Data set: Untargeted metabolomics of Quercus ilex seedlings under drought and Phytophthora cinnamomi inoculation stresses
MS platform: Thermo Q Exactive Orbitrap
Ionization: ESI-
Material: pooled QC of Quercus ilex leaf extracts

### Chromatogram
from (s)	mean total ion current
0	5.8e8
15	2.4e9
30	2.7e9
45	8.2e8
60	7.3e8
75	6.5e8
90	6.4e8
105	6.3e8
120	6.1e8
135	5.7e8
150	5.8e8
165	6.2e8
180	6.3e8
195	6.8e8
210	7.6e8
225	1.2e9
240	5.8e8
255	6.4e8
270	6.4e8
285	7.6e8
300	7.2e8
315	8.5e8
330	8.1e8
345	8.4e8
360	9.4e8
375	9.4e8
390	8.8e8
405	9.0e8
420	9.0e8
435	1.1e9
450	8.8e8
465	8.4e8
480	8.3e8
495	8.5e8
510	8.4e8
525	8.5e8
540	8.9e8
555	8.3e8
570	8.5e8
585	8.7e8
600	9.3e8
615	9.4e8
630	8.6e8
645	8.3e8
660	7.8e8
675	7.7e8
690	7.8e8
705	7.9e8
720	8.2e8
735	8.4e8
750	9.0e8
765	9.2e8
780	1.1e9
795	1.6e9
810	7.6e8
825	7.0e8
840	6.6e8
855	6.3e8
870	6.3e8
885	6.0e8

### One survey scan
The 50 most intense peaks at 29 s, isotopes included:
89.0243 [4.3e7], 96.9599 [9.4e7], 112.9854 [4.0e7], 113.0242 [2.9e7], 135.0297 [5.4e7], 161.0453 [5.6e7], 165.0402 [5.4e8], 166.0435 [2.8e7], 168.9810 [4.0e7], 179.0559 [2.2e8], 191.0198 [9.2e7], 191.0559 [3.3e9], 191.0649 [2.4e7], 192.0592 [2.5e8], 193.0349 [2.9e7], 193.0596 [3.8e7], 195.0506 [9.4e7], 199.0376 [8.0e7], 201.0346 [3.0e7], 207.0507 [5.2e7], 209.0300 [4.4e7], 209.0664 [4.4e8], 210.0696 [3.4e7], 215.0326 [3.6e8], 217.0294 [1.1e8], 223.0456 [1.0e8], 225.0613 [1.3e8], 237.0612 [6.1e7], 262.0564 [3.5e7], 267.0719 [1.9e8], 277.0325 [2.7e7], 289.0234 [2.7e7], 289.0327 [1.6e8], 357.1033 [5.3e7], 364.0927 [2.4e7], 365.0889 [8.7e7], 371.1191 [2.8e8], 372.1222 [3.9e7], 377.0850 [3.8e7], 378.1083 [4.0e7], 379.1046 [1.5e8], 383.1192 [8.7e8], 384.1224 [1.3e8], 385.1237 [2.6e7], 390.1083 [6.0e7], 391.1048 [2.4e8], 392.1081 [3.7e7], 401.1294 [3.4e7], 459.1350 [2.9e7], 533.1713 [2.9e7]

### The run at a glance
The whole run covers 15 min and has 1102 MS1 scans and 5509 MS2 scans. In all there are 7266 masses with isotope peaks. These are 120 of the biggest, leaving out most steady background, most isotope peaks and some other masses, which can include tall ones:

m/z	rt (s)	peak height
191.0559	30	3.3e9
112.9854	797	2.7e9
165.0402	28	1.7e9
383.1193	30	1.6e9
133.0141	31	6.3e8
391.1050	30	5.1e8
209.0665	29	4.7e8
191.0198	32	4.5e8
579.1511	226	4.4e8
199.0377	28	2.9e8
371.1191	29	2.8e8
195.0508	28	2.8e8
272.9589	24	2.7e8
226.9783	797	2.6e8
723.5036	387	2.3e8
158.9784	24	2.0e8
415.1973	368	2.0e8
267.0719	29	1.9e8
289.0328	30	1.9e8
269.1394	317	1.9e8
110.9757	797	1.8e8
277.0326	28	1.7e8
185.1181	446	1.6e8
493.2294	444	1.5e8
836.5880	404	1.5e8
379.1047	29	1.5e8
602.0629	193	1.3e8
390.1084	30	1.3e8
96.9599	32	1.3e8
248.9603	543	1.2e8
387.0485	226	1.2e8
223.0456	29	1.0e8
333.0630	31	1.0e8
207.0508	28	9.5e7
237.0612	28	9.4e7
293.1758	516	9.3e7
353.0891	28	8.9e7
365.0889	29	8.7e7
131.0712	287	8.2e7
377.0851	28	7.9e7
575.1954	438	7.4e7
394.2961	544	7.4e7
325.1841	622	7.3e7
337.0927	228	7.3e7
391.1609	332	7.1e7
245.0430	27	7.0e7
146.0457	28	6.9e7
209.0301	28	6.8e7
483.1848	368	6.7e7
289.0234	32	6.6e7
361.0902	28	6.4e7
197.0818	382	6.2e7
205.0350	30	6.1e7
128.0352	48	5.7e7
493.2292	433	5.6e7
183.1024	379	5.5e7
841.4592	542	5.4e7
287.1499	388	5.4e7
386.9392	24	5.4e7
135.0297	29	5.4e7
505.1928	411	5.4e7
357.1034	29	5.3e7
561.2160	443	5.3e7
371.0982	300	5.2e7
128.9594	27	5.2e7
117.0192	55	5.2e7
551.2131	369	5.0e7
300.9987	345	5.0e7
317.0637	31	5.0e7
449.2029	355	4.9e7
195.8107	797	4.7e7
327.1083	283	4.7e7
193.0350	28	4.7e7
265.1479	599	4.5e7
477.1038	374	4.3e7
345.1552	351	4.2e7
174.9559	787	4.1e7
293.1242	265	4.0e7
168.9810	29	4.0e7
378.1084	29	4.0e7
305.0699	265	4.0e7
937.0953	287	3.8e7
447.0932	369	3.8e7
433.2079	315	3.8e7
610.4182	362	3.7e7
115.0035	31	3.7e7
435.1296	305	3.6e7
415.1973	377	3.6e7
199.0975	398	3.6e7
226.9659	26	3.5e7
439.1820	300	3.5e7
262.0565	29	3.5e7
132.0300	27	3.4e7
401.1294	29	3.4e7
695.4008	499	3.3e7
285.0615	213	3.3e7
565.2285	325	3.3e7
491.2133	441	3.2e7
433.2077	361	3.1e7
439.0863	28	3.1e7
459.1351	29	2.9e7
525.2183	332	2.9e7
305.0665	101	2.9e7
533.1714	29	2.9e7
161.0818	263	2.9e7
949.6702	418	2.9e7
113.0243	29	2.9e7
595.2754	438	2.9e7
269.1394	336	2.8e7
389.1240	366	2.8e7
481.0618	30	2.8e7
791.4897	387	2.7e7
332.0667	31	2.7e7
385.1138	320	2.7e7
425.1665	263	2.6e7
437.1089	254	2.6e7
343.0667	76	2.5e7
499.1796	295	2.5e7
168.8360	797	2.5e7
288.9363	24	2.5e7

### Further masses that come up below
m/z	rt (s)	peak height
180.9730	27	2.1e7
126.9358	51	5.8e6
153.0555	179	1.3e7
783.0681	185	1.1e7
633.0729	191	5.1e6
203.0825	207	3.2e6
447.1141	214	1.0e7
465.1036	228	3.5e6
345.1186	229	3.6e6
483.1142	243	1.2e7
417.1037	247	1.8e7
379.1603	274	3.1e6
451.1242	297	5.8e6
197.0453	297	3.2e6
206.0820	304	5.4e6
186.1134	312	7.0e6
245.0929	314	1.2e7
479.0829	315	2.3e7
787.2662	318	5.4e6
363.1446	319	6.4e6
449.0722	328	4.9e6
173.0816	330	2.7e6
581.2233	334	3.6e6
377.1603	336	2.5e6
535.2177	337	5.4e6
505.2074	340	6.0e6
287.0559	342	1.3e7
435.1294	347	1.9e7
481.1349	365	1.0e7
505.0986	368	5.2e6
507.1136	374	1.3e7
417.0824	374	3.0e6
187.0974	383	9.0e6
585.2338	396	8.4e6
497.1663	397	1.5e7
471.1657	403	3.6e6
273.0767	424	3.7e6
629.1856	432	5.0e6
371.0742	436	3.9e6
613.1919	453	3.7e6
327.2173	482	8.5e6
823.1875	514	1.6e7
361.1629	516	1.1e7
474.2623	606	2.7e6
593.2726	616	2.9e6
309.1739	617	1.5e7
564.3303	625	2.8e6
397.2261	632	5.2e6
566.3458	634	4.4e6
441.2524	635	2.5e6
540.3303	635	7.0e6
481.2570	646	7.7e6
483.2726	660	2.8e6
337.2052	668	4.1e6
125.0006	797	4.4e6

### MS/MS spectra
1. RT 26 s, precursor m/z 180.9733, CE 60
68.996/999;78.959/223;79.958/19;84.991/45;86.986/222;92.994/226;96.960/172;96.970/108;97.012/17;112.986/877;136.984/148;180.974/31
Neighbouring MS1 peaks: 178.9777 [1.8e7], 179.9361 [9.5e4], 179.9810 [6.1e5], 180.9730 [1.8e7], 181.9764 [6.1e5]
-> Likely Trifluoroacetic acid, O=C(O)C(F)(F)F (C2HF3O2, [M-H+HCOONa]-). This ion alone may not settle the call. (p = 0.71).
Peak assignments: 68.996 CF3- | 84.991 CF3O- loss of C2HNaO3 | 86.986 CHFNaO2- loss of C2F2O2 | 112.986 C2F3O2- loss of CHNaO2 | 136.984 C2HF3NaO2- loss of CO2 | 180.974 precursor

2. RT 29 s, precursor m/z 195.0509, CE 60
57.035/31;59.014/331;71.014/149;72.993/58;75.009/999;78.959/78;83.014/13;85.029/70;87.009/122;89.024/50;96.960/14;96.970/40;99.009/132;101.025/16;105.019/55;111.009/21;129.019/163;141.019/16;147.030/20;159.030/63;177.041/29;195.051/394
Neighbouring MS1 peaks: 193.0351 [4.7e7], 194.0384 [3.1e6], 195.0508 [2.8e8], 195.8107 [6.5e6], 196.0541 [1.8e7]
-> [M-H]- of C6H12O7. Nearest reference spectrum Gluconic acid, O=C(O)C(O)C(O)C(O)C(O)CO; the fit is partial, so an isomer is as likely. A positional isomer or stereoisomer could give the same spectrum.
Peak assignments: 57.035 C3H5O- | 59.014 C2H3O2- | 71.014 C3H3O2- | 72.993 C2HO3- | 75.009 C2H3O3- | 83.014 C4H3O2- | 85.029 C4H5O2- | 87.009 C3H3O3- | 89.024 C3H5O3- | 99.009 C4H3O3- | 101.025 C4H5O3- loss of C2H6O4 | 129.019 C5H5O4- | 195.051 precursor

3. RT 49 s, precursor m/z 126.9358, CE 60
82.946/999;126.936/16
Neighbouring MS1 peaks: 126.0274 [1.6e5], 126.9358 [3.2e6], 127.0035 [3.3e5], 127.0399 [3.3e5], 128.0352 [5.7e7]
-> [M-H]- of C2H2Cl2O2; best candidate, uncertain: Dichloroacetic acid, O=C(O)C(Cl)Cl. (p = 0.54). Class: Carboxylic acids and derivatives. This scan alone may not settle the call.
Peak assignments: 82.946 CHCl2- loss of CO2 | 126.936 precursor
Structure candidates for C2H2Cl2O2 [M-H]-, most likely first: 54% Dichloroacetic acid, O=C(O)C(Cl)Cl | 7% 2,2-dichloroethene-1,1-diol, OC(O)=C(Cl)Cl | 39% none of these

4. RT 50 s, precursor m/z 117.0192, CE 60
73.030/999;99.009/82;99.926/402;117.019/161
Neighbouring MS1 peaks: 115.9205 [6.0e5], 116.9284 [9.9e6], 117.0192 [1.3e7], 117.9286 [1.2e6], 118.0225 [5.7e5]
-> Likely Succinic acid, O=C(O)CCC(=O)O (C4H6O4, [M-H]-). (p = 0.75).
Peak assignments: 73.030 C3H5O2- loss of CO2 | 99.009 C4H3O3- loss of H2O | 117.019 precursor
Structure candidates for C4H6O4 [M-H]-, most likely first: 75% Succinic acid, O=C(O)CCC(=O)O | 25% none of these

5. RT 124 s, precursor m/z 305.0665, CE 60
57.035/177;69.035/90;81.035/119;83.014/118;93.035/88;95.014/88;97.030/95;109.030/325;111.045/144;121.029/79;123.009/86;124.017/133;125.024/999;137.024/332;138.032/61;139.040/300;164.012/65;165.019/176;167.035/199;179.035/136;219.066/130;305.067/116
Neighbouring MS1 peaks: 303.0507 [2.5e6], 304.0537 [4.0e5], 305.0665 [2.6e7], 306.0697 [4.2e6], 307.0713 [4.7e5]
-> C15H14O7, seen as [M-H]-. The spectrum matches Epigallocatechin, Oc1cc(O)c2c(c1)OC(c1cc(O)c(O)c(O)c1)C(O)C2 (MSI level 2).
Peak assignments: 57.035 C3H5O- | 69.035 C4H5O- | 81.035 C5H5O- | 83.014 C4H3O2- | 93.035 C6H5O- | 95.014 C5H3O2- | 97.030 C5H5O2- | 109.030 C6H5O2- | 111.045 C6H7O2- | 121.029 C7H5O2- | 124.017 C6H4O3-• | 125.024 C6H5O3- (piece *c1cc(O)c(O)c(O)c1) | 137.024 C7H5O3- | 139.040 C7H7O3- | 165.019 C8H5O4- | 167.035 C8H7O4- | 179.035 C9H7O4- (piece *C1Oc2cc(O)cc(O)c2CC1O) | 219.066 C12H11O4- loss of C3H2O3 | 305.067 precursor

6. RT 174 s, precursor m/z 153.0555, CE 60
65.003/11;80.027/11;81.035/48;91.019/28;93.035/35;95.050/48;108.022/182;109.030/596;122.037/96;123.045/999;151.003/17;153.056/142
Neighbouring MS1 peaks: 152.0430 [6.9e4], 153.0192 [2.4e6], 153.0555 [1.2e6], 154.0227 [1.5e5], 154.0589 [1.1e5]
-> [M-H]- of C8H10O3. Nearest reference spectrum Hydroxytyrosol, OCCc1ccc(O)c(O)c1; the fit is partial, so an isomer is as likely.
Peak assignments: 65.003 C4HO- loss of C4H8O2 | 81.035 C5H5O- loss of C3H4O2 | 93.035 C6H5O- loss of C2H4O2 | 95.050 C6H7O- loss of C2H2O2 | 108.022 C6H4O2-• | 123.045 C7H7O2- loss of CH2O | 153.056 precursor

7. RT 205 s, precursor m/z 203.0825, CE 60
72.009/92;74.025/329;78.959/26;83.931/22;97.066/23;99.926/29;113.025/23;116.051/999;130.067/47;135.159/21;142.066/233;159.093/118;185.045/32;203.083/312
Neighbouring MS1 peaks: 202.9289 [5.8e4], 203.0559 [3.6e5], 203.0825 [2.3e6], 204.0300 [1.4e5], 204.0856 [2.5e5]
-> Putatively Tryptophan (C11H12N2O2, [M-H]-): NC(Cc1c[nH]c2ccccc12)C(=O)O.
Peak assignments: 72.009 C2H2NO2- | 74.025 C2H4NO2- glycinate | 116.051 C8H6N- (piece *c1c[nH]c2ccccc12) | 130.067 C9H8N- (piece *Cc1c[nH]c2ccccc12) | 142.066 C10H8N- loss of CH3NO2 | 159.093 C10H11N2- loss of CO2 | 203.083 precursor

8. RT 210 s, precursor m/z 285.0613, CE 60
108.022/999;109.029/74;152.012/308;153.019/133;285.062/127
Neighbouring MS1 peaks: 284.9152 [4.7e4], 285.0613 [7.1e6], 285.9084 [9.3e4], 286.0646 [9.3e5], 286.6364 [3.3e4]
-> [M-H]- of C12H14O8; a weak lead is O=C(O)c1cc(OC2OCC(O)C(O)C2O)ccc1O or something close to it. (p = 0.53).
Peak assignments: 108.022 C6H4O2-• | 109.029 C6H5O2- | 152.012 C7H4O4-• | 153.019 C7H5O4- | 285.062 precursor
Structure candidates for C12H14O8 [M-H]-, most likely first: 41% O=C(O)c1cc(OC2OCC(O)C(O)C2O)ccc1O | 4% 2,3-dihydroxybenzoic acid, O=C(O)c1cccc(OC2OCC(O)C(O)C2O)c1O | 55% none of these

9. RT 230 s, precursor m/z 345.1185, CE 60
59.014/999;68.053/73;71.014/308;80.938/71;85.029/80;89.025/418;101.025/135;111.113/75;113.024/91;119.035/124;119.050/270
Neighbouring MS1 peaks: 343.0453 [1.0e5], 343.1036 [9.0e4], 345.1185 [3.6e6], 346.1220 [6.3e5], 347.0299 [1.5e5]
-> Formula C14H20O7, ion [M+HCOO]-. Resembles Salidroside (OCC1OC(OCCc2ccc(O)cc2)C(O)C(O)C1O) but not peak for peak; possibly an isomer.
Peak assignments: 59.014 C2H3O2- | 71.014 C3H3O2- | 85.029 C4H5O2- | 89.025 C3H5O3- | 101.025 C4H5O3- | 113.024 C5H5O3- | 119.035 C4H7O4- | 119.050 C8H7O-

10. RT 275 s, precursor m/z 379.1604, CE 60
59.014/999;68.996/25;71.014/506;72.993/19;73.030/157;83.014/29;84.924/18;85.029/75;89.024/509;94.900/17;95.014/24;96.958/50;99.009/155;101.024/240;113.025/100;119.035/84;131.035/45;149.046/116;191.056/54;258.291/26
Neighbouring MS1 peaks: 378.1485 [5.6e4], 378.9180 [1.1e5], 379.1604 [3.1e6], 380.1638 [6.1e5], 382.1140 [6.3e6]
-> [M-H]- of C16H28O10; a weak lead is 3-Methyl-3-butenyl apiosyl-(1->6)-glucoside, C=C(C)CCOC1OC(COC2OCC(O)(CO)C2O)C(O)C(O)C1O or something close to it. (p = 0.50).
Peak assignments: 59.014 C2H3O2- | 71.014 C3H3O2- | 73.030 C3H5O2- | 85.029 C4H5O2- | 89.024 C3H5O3- | 99.009 C4H3O3- | 101.024 C4H5O3- | 113.025 C5H5O3- | 119.035 C4H7O4- | 131.035 C5H7O4- | 149.046 C5H9O5- | 191.056 C7H11O6-

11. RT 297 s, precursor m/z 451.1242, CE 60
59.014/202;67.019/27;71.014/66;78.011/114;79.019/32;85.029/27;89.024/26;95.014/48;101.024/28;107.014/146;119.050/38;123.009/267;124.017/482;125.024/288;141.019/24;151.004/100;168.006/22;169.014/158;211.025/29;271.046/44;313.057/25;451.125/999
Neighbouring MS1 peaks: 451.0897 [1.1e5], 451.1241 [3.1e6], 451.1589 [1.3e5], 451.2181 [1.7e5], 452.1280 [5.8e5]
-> [M-H]- of C21H24O11; a weak lead is 6'-O-Galloylsalidroside, O=C(OCC1OC(OCCc2ccc(O)cc2)C(O)C(O)C1O)c1cc(O)c(O)c(O)c1 or something close to it. (p = 0.55).
Peak assignments: 59.014 C2H3O2- | 67.019 C4H3O- | 71.014 C3H3O2- | 79.019 C5H3O- | 85.029 C4H5O2- | 89.024 C3H5O3- | 95.014 C5H3O2- | 101.024 C4H5O3- | 119.050 C8H7O- | 124.017 C6H4O3-• | 125.024 C6H5O3- | 141.019 C6H5O4- | 169.014 C7H5O5- | 211.025 C9H7O6- | 271.046 C11H11O8- | 313.057 C13H13O9- | 451.125 precursor

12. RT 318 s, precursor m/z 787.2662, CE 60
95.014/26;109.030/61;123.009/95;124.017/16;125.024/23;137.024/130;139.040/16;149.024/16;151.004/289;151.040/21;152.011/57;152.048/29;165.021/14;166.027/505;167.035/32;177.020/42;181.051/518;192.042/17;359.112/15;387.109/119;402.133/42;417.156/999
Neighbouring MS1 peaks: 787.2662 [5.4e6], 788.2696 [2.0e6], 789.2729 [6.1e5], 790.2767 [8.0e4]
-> Putatively Eleutheroside E (C34H46O18, [M+HCOO]-): COc1cc(C2OCC3C(c4cc(OC)c(OC5OC(CO)C(O)C(O)C5O)c(OC)c4)OCC23)cc(OC)c1OC1OC(CO)C(O)C(O)C1O Regioisomers cannot be ruled out by MS2.
Peak assignments: 109.030 C6H5O2- | 137.024 C7H5O3- | 151.040 C8H7O3- | 166.027 C8H6O4-• | 167.035 C8H7O4- | 177.020 C9H5O4- | 181.051 C9H9O4- | 387.109 C20H19O8- | 417.156 C22H25O8-

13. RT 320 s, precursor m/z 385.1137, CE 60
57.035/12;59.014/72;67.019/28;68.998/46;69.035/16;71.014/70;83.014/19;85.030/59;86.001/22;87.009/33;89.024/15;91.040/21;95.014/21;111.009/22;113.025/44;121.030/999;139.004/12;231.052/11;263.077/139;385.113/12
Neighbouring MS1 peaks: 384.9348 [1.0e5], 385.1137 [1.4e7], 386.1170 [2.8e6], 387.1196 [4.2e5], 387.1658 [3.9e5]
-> [M-H]- of C17H22O10; a weak lead is COC1C(C(=O)O)OC(OCC(O)COC(=O)c2ccccc2)C(O)C1O or something close to it. (p = 0.52).
Peak assignments: 59.014 C2H3O2- | 68.998 C3HO2- | 71.014 C3H3O2- | 85.030 C4H5O2- | 113.025 C5H5O3- | 121.030 C7H5O2- | 263.077 C10H15O8- | 385.113 precursor

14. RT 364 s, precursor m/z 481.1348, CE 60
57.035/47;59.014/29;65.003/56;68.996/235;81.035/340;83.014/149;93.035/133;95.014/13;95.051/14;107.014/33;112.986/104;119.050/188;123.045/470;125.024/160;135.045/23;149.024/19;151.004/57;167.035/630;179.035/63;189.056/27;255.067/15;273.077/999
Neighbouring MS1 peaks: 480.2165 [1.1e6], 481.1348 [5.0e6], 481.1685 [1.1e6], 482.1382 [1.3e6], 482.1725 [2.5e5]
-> Level 3: C21H24O10 | [M+HCOO]- | Phloridzin or isomer | O=C(CCc1ccc(O)cc1)c1c(O)cc(O)cc1OC1OC(CO)C(O)C(O)C1O The isomer Trilobatin (O=C(CCc1ccc(O)cc1)c1c(O)cc(OC2OC(CO)C(O)C(O)C2O)cc1O) fits about as well.
Peak assignments: 57.035 C3H5O- | 59.014 C2H3O2- | 65.003 C4HO- | 81.035 C5H5O- | 83.014 C4H3O2- | 93.035 C6H5O- | 95.014 C5H3O2- | 95.051 C6H7O- | 119.050 C8H7O- | 123.045 C7H7O2- | 125.024 C6H5O3- | 135.045 C8H7O2- | 149.024 C8H5O3- | 167.035 C8H7O4- | 179.035 C9H7O4- | 189.056 C11H9O3- | 255.067 C15H11O4- | 273.077 C15H13O5-

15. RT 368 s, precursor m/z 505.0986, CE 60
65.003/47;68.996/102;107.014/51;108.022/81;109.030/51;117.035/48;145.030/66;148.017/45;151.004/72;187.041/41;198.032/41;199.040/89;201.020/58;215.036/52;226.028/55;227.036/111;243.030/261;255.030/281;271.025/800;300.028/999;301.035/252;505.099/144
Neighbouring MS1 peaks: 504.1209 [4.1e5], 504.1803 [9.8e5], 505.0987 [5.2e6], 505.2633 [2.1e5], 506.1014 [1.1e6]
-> Neutral formula C23H22O13 ([M-H]-); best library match Quercetin-3-O-glucosyl-6''-acetate, SMILES CC(=O)OCC1OC(Oc2c(-c3ccc(O)c(O)c3)oc3cc(O)cc(O)c3c2=O)C(O)C(O)C1O. A positional isomer or stereoisomer could give the same spectrum.
Peak assignments: 65.003 C4HO- | 187.041 C11H7O3- | 199.040 C12H7O3- | 215.036 C12H7O4- | 227.036 C13H7O4- | 243.030 C13H7O5- | 300.028 C15H8O7-• | 301.035 C15H9O7- | 505.099 precursor

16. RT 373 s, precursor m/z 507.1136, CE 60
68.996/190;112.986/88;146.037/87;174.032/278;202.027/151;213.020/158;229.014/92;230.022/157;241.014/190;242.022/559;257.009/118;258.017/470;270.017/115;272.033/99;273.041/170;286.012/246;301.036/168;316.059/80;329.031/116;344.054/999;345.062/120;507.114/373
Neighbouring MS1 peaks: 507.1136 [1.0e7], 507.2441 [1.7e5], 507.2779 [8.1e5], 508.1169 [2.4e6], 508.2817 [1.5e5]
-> [M-H]- of C23H24O13; a weak lead is Syringetin-3-O-glucoside, COc1cc(-c2oc3cc(O)cc(O)c3c(=O)c2OC2OC(CO)C(O)C(O)C2O)cc(OC)c1O or something close to it. (p = 0.52).
Peak assignments: 174.032 C10H6O3-• | 202.027 C11H6O4-• | 273.041 C14H9O6- | 301.036 C15H9O7- | 329.031 C16H9O8- | 344.054 C17H12O8-• | 345.062 C17H13O8- | 507.114 precursor
Structure candidates for C23H24O13 [M-H]-, most likely first: 20% Syringetin-3-O-glucoside, COc1cc(-c2oc3cc(O)cc(O)c3c(=O)c2OC2OC(CO)C(O)C(O)C2O)cc(OC)c1O | 80% none of these

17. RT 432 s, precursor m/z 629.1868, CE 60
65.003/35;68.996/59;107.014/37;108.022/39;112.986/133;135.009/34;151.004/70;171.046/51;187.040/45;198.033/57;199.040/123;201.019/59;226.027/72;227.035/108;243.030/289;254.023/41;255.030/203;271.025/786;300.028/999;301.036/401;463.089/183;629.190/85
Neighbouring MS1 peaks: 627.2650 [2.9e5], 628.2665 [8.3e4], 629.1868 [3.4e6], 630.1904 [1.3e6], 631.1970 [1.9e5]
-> [M-H]- of C31H34O14; a weak lead is Cypellogin A, CC(C)(O)C1CC=C(C(=O)OCC2OC(Oc3c(-c4ccc(O)c(O)c4)oc4cc(O)cc(O)c4c3=O)C(O)C(O)C2O)CC1 or something close to it. (p = 0.62).
Peak assignments: 171.046 C11H7O2- | 187.040 C11H7O3- | 199.040 C12H7O3- | 227.035 C13H7O4- | 243.030 C13H7O5- | 300.028 C15H8O7-• | 301.036 C15H9O7- | 463.089 C21H19O12- | 629.190 precursor

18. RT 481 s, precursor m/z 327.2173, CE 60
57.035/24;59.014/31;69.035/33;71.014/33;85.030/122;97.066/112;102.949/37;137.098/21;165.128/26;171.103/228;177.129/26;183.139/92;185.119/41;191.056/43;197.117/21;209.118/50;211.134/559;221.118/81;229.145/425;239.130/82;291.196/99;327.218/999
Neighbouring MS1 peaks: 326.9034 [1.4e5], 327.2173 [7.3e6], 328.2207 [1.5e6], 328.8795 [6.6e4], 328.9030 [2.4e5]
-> Lipid FA 18:2;O3 (C18H32O5, [M-H]-), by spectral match. Only the carbons, unsaturation and extra oxygens of the chain are known.
Peak assignments: 85.030 C4H5O2- | 97.066 C6H9O- | 137.098 C9H13O- | 165.128 C11H17O- | 171.103 C9H15O3- | 177.129 C12H17O- | 183.139 C11H19O2- | 185.119 C10H17O3- | 209.118 C12H17O3- | 211.134 C12H19O3- | 229.145 C12H21O4- loss of C6H10O | 239.130 C13H19O4- loss of C5H12O | 291.196 C18H27O3- loss of 2 H2O | 327.218 precursor

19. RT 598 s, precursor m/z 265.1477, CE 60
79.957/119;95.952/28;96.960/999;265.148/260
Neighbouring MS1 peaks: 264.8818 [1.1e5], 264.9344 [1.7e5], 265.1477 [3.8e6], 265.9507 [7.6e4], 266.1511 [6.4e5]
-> Dodecyl sulfate, CCCCCCCCCCCCOS(=O)(=O)O or a close isomer (C12H26O4S, [M-H]-). (p = 0.91).
Peak assignments: 96.960 HO4S- | 265.148 precursor

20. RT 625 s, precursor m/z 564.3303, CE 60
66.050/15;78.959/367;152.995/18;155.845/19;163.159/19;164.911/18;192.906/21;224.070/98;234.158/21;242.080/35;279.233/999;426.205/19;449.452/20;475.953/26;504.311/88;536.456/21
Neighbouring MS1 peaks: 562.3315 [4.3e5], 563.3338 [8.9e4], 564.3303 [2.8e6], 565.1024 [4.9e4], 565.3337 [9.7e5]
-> [M+HCOO]- of LPC 18:2, C26H50NO7P (rule-based lipid annotation). Double-bond position and branching are not determined.
Peak assignments: 78.959 O3P- | 279.233 C18H31O2- | 504.311 C25H47NO7P- loss of C2H4O2

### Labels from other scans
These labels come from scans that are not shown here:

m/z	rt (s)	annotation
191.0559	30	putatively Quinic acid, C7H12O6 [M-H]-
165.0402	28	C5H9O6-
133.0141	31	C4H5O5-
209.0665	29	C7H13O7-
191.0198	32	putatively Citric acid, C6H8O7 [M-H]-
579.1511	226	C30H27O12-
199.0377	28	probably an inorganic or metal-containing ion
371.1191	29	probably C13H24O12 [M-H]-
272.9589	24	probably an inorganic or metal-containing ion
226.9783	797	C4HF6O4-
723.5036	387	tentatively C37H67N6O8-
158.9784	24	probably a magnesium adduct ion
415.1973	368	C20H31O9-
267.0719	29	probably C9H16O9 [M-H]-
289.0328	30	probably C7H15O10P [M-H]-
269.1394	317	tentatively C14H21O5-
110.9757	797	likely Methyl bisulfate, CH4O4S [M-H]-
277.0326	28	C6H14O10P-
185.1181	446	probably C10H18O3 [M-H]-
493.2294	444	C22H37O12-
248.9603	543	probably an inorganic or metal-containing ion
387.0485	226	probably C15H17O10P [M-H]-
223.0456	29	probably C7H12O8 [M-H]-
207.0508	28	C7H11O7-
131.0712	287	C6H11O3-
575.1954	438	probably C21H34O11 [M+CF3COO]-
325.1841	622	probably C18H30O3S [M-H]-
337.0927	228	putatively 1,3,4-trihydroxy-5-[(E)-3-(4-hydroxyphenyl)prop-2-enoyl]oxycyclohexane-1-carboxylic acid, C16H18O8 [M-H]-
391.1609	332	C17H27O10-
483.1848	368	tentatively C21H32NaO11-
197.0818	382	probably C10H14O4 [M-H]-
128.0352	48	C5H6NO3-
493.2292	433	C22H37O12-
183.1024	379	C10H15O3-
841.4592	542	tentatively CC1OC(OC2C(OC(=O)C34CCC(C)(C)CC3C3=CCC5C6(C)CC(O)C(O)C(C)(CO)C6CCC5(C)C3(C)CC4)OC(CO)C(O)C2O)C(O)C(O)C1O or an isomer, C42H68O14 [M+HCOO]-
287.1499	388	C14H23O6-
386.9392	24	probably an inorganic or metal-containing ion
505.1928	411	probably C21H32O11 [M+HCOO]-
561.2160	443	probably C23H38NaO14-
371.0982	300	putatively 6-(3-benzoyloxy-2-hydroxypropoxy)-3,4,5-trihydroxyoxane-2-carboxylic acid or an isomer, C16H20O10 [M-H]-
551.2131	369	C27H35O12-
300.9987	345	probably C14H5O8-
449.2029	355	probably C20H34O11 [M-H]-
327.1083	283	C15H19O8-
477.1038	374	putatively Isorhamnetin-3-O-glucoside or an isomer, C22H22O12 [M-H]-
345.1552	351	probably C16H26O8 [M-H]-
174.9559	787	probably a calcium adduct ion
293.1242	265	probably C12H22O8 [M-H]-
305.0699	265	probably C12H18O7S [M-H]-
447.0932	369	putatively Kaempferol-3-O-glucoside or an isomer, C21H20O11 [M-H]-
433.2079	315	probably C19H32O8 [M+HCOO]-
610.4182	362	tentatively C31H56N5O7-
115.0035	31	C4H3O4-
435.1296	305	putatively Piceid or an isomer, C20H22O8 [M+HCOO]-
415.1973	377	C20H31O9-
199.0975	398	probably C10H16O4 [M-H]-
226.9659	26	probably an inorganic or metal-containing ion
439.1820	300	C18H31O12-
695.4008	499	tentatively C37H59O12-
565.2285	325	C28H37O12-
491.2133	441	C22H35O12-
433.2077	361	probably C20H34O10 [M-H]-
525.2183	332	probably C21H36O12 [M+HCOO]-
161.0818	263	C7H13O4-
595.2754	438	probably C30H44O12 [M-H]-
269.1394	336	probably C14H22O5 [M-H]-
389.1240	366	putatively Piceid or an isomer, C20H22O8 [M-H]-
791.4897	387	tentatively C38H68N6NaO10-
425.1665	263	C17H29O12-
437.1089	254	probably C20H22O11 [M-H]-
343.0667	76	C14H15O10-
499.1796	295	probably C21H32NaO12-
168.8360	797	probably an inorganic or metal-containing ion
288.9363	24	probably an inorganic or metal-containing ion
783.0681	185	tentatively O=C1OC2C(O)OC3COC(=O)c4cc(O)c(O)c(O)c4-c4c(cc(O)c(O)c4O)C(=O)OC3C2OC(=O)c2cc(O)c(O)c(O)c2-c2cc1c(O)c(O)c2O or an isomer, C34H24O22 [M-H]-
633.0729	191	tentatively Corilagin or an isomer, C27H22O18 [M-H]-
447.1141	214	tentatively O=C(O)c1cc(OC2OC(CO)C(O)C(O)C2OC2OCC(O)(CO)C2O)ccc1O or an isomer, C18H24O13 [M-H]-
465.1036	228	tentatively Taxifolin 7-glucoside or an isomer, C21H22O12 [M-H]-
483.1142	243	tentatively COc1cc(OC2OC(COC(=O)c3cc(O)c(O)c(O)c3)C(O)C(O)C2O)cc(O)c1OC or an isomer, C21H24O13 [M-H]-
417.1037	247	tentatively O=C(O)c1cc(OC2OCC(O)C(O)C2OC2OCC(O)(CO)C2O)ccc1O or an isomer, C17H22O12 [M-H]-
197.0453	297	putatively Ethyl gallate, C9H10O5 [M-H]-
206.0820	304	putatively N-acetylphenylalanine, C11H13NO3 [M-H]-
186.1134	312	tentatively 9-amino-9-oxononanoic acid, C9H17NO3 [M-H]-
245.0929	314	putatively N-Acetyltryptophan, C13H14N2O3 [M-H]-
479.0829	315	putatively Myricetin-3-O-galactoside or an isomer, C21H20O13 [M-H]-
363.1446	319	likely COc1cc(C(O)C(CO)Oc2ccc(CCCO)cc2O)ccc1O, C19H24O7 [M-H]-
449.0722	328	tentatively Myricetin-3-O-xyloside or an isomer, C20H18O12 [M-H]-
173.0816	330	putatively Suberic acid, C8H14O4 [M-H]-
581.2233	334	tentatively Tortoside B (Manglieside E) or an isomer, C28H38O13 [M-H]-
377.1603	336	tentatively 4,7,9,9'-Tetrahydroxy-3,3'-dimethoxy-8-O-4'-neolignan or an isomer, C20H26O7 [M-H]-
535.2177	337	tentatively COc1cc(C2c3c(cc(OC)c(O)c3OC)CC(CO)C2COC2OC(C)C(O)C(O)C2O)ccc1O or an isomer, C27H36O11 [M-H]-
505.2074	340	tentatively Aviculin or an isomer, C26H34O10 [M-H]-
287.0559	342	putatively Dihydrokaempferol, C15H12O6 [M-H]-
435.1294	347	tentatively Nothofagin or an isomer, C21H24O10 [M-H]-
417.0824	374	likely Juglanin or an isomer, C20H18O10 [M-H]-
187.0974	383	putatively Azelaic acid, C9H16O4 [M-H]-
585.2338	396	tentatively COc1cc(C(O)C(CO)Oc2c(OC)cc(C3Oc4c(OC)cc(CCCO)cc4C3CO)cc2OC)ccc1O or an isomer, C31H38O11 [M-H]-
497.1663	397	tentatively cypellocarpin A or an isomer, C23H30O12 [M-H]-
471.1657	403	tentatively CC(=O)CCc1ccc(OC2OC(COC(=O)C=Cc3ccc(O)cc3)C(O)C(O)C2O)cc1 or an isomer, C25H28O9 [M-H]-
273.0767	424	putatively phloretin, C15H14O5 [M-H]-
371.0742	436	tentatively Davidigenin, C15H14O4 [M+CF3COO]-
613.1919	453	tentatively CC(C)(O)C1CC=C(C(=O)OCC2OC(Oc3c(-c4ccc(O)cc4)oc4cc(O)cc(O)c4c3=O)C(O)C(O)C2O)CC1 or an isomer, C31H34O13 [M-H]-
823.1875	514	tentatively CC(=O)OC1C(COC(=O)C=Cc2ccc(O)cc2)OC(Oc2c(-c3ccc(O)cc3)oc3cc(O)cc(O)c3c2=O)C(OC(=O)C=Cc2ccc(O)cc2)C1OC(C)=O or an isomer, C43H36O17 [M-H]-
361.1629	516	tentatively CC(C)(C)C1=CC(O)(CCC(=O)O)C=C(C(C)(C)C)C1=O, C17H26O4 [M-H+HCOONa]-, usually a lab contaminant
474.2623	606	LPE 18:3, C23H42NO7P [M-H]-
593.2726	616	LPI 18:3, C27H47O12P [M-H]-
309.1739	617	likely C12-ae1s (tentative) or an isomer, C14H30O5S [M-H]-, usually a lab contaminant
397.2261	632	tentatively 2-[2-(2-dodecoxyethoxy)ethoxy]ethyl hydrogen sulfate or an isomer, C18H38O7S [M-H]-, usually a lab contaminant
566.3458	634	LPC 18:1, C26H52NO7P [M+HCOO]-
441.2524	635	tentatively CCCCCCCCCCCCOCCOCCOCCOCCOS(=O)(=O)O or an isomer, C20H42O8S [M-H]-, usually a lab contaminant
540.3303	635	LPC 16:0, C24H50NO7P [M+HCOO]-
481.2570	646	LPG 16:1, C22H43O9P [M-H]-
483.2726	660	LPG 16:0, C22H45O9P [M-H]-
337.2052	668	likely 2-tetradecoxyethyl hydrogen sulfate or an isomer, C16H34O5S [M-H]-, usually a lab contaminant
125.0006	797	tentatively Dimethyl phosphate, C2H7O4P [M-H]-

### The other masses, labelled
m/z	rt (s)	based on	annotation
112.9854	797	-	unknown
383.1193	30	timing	probably [2M-H]- of the molecule that gives 191.0559 (putatively Quinic acid)
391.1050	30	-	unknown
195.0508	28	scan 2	tentatively Gluconic acid or an isomer, C6H12O7 [M-H]-
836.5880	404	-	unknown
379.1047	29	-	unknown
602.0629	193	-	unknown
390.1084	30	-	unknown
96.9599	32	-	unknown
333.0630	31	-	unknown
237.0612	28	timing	probably [M+HCOO]- of the molecule that gives 191.0559 (putatively Quinic acid)
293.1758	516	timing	probably [M-H]- of the molecule that gives 361.1629 (tentatively CC(C)(C)C1=CC(O)(CCC(=O)O)C=C(C(C)(C)C)C1=O), usually a lab contaminant
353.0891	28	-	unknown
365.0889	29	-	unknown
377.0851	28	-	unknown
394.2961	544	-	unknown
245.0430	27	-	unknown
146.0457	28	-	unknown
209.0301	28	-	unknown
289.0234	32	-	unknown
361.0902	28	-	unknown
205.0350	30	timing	probably [M-H-H2O]- of the molecule that gives 223.0456 (C7H12O8)
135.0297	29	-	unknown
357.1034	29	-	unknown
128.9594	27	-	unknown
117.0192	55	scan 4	likely Succinic acid, C4H6O4 [M-H]-
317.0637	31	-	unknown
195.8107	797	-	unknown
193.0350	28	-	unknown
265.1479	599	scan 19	Dodecyl sulfate or an isomer, C12H26O4S [M-H]-, usually a lab contaminant
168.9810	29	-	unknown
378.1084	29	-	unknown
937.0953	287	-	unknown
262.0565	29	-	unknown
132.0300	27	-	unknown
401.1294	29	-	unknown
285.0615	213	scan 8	tentatively O=C(O)c1cc(OC2OCC(O)C(O)C2O)ccc1O or an isomer, C12H14O8 [M-H]-
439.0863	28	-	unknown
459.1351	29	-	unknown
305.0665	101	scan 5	putatively Epigallocatechin, C15H14O7 [M-H]-
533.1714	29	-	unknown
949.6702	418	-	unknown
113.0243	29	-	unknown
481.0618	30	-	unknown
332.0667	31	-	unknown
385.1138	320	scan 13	tentatively COC1C(C(=O)O)OC(OCC(O)COC(=O)c2ccccc2)C(O)C1O or an isomer, C17H22O10 [M-H]-
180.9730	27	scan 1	likely Trifluoroacetic acid, C2HF3O2 [M-H+HCOONa]-, usually a lab contaminant
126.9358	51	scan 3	tentatively Dichloroacetic acid, C2H2Cl2O2 [M-H]-
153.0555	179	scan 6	tentatively Hydroxytyrosol or an isomer, C8H10O3 [M-H]-
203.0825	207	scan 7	putatively Tryptophan, C11H12N2O2 [M-H]-
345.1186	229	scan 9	tentatively Salidroside or an isomer, C14H20O7 [M+HCOO]-
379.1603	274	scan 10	tentatively 3-Methyl-3-butenyl apiosyl-(1->6)-glucoside or an isomer, C16H28O10 [M-H]-
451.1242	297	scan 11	tentatively 6'-O-Galloylsalidroside or an isomer, C21H24O11 [M-H]-
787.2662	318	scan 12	putatively Eleutheroside E or an isomer, C34H46O18 [M+HCOO]-
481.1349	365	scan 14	tentatively Phloridzin or an isomer, C21H24O10 [M+HCOO]-
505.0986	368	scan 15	putatively Quercetin-3-O-glucosyl-6''-acetate or an isomer, C23H22O13 [M-H]-
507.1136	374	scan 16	tentatively Syringetin-3-O-glucoside or an isomer, C23H24O13 [M-H]-
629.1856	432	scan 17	tentatively Cypellogin A or an isomer, C31H34O14 [M-H]-
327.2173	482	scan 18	putatively FA 18:2;O3, C18H32O5 [M-H]-
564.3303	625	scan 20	LPC 18:2, C26H50NO7P [M+HCOO]-

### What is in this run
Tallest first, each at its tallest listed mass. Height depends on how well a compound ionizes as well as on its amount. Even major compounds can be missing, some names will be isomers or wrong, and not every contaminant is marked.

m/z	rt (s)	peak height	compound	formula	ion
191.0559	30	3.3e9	putatively Quinic acid	C7H12O6	[M-H]-
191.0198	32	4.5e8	putatively Citric acid	C6H8O7	[M-H]-
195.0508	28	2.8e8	tentatively Gluconic acid or an isomer	C6H12O7	[M-H]-
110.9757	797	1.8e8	likely Methyl bisulfate	CH4O4S	[M-H]-
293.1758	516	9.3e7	tentatively CC(C)(C)C1=CC(O)(CCC(=O)O)C=C(C(C)(C)C)C1=O, usually a lab contaminant	C17H26O4	probably [M-H]-
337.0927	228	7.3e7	putatively 1,3,4-trihydroxy-5-[(E)-3-(4-hydroxyphenyl)prop-2-enoyl]oxycyclohexane-1-carboxylic acid	C16H18O8	[M-H]-
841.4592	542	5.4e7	tentatively CC1OC(OC2C(OC(=O)C34CCC(C)(C)CC3C3=CCC5C6(C)CC(O)C(O)C(C)(CO)C6CCC5(C)C3(C)CC4)OC(CO)C(O)C2O)C(O)C(O)C1O or an isomer	C42H68O14	[M+HCOO]-
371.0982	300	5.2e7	putatively 6-(3-benzoyloxy-2-hydroxypropoxy)-3,4,5-trihydroxyoxane-2-carboxylic acid or an isomer	C16H20O10	[M-H]-
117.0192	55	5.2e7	likely Succinic acid	C4H6O4	[M-H]-
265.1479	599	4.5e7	Dodecyl sulfate or an isomer, usually a lab contaminant	C12H26O4S	[M-H]-
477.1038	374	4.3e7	putatively Isorhamnetin-3-O-glucoside or an isomer	C22H22O12	[M-H]-
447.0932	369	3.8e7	putatively Kaempferol-3-O-glucoside or an isomer	C21H20O11	[M-H]-
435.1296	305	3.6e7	putatively Piceid or an isomer	C20H22O8	[M+HCOO]-
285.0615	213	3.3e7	tentatively O=C(O)c1cc(OC2OCC(O)C(O)C2O)ccc1O or an isomer	C12H14O8	[M-H]-
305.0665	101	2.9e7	putatively Epigallocatechin	C15H14O7	[M-H]-
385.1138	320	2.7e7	tentatively COC1C(C(=O)O)OC(OCC(O)COC(=O)c2ccccc2)C(O)C1O or an isomer	C17H22O10	[M-H]-
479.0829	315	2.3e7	putatively Myricetin-3-O-galactoside or an isomer	C21H20O13	[M-H]-
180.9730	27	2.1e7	likely Trifluoroacetic acid, usually a lab contaminant	C2HF3O2	[M-H+HCOONa]-
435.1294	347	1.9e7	tentatively Nothofagin or an isomer	C21H24O10	[M-H]-
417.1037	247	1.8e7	tentatively O=C(O)c1cc(OC2OCC(O)C(O)C2OC2OCC(O)(CO)C2O)ccc1O or an isomer	C17H22O12	[M-H]-
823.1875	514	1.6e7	tentatively CC(=O)OC1C(COC(=O)C=Cc2ccc(O)cc2)OC(Oc2c(-c3ccc(O)cc3)oc3cc(O)cc(O)c3c2=O)C(OC(=O)C=Cc2ccc(O)cc2)C1OC(C)=O or an isomer	C43H36O17	[M-H]-
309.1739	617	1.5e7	likely C12-ae1s (tentative) or an isomer, usually a lab contaminant	C14H30O5S	[M-H]-
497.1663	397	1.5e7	tentatively cypellocarpin A or an isomer	C23H30O12	[M-H]-
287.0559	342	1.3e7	putatively Dihydrokaempferol	C15H12O6	[M-H]-
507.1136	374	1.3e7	tentatively Syringetin-3-O-glucoside or an isomer	C23H24O13	[M-H]-
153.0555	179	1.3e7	tentatively Hydroxytyrosol or an isomer	C8H10O3	[M-H]-
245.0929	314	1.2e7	putatively N-Acetyltryptophan	C13H14N2O3	[M-H]-
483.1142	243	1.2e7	tentatively COc1cc(OC2OC(COC(=O)c3cc(O)c(O)c(O)c3)C(O)C(O)C2O)cc(O)c1OC or an isomer	C21H24O13	[M-H]-
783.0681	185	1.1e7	tentatively O=C1OC2C(O)OC3COC(=O)c4cc(O)c(O)c(O)c4-c4c(cc(O)c(O)c4O)C(=O)OC3C2OC(=O)c2cc(O)c(O)c(O)c2-c2cc1c(O)c(O)c2O or an isomer	C34H24O22	[M-H]-
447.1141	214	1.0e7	tentatively O=C(O)c1cc(OC2OC(CO)C(O)C(O)C2OC2OCC(O)(CO)C2O)ccc1O or an isomer	C18H24O13	[M-H]-
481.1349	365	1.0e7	tentatively Phloridzin or an isomer	C21H24O10	[M+HCOO]-
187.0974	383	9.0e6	putatively Azelaic acid	C9H16O4	[M-H]-
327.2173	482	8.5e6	putatively FA 18:2;O3	C18H32O5	[M-H]-
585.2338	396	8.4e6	tentatively COc1cc(C(O)C(CO)Oc2c(OC)cc(C3Oc4c(OC)cc(CCCO)cc4C3CO)cc2OC)ccc1O or an isomer	C31H38O11	[M-H]-
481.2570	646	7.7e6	LPG 16:1	C22H43O9P	[M-H]-
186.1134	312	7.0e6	tentatively 9-amino-9-oxononanoic acid	C9H17NO3	[M-H]-
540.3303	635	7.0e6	LPC 16:0	C24H50NO7P	[M+HCOO]-
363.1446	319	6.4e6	likely COc1cc(C(O)C(CO)Oc2ccc(CCCO)cc2O)ccc1O	C19H24O7	[M-H]-
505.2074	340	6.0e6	tentatively Aviculin or an isomer	C26H34O10	[M-H]-
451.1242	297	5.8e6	tentatively 6'-O-Galloylsalidroside or an isomer	C21H24O11	[M-H]-
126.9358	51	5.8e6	tentatively Dichloroacetic acid	C2H2Cl2O2	[M-H]-
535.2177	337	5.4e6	tentatively COc1cc(C2c3c(cc(OC)c(O)c3OC)CC(CO)C2COC2OC(C)C(O)C(O)C2O)ccc1O or an isomer	C27H36O11	[M-H]-
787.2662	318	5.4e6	putatively Eleutheroside E or an isomer	C34H46O18	[M+HCOO]-
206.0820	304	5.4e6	putatively N-acetylphenylalanine	C11H13NO3	[M-H]-
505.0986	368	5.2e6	putatively Quercetin-3-O-glucosyl-6''-acetate or an isomer	C23H22O13	[M-H]-
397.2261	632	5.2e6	tentatively 2-[2-(2-dodecoxyethoxy)ethoxy]ethyl hydrogen sulfate or an isomer, usually a lab contaminant	C18H38O7S	[M-H]-
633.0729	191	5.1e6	tentatively Corilagin or an isomer	C27H22O18	[M-H]-
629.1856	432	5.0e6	tentatively Cypellogin A or an isomer	C31H34O14	[M-H]-
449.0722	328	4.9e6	tentatively Myricetin-3-O-xyloside or an isomer	C20H18O12	[M-H]-
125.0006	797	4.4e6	tentatively Dimethyl phosphate	C2H7O4P	[M-H]-
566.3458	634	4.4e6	LPC 18:1	C26H52NO7P	[M+HCOO]-
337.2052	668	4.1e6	likely 2-tetradecoxyethyl hydrogen sulfate or an isomer, usually a lab contaminant	C16H34O5S	[M-H]-
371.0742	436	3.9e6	tentatively Davidigenin	C15H14O4	[M+CF3COO]-
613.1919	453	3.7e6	tentatively CC(C)(O)C1CC=C(C(=O)OCC2OC(Oc3c(-c4ccc(O)cc4)oc4cc(O)cc(O)c4c3=O)C(O)C(O)C2O)CC1 or an isomer	C31H34O13	[M-H]-
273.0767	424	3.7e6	putatively phloretin	C15H14O5	[M-H]-
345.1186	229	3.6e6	tentatively Salidroside or an isomer	C14H20O7	[M+HCOO]-
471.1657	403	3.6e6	tentatively CC(=O)CCc1ccc(OC2OC(COC(=O)C=Cc3ccc(O)cc3)C(O)C(O)C2O)cc1 or an isomer	C25H28O9	[M-H]-
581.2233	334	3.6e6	tentatively Tortoside B (Manglieside E) or an isomer	C28H38O13	[M-H]-
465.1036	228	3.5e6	tentatively Taxifolin 7-glucoside or an isomer	C21H22O12	[M-H]-
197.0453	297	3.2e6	putatively Ethyl gallate	C9H10O5	[M-H]-
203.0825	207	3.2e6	putatively Tryptophan	C11H12N2O2	[M-H]-
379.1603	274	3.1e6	tentatively 3-Methyl-3-butenyl apiosyl-(1->6)-glucoside or an isomer	C16H28O10	[M-H]-
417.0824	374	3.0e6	likely Juglanin or an isomer	C20H18O10	[M-H]-
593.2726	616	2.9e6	LPI 18:3	C27H47O12P	[M-H]-
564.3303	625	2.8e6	LPC 18:2	C26H50NO7P	[M+HCOO]-
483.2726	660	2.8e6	LPG 16:0	C22H45O9P	[M-H]-
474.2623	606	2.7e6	LPE 18:3	C23H42NO7P	[M-H]-
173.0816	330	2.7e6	putatively Suberic acid	C8H14O4	[M-H]-
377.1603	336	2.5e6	tentatively 4,7,9,9'-Tetrahydroxy-3,3'-dimethoxy-8-O-4'-neolignan or an isomer	C20H26O7	[M-H]-
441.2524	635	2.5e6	tentatively CCCCCCCCCCCCOCCOCCOCCOCCOS(=O)(=O)O or an isomer, usually a lab contaminant	C20H42O8S	[M-H]-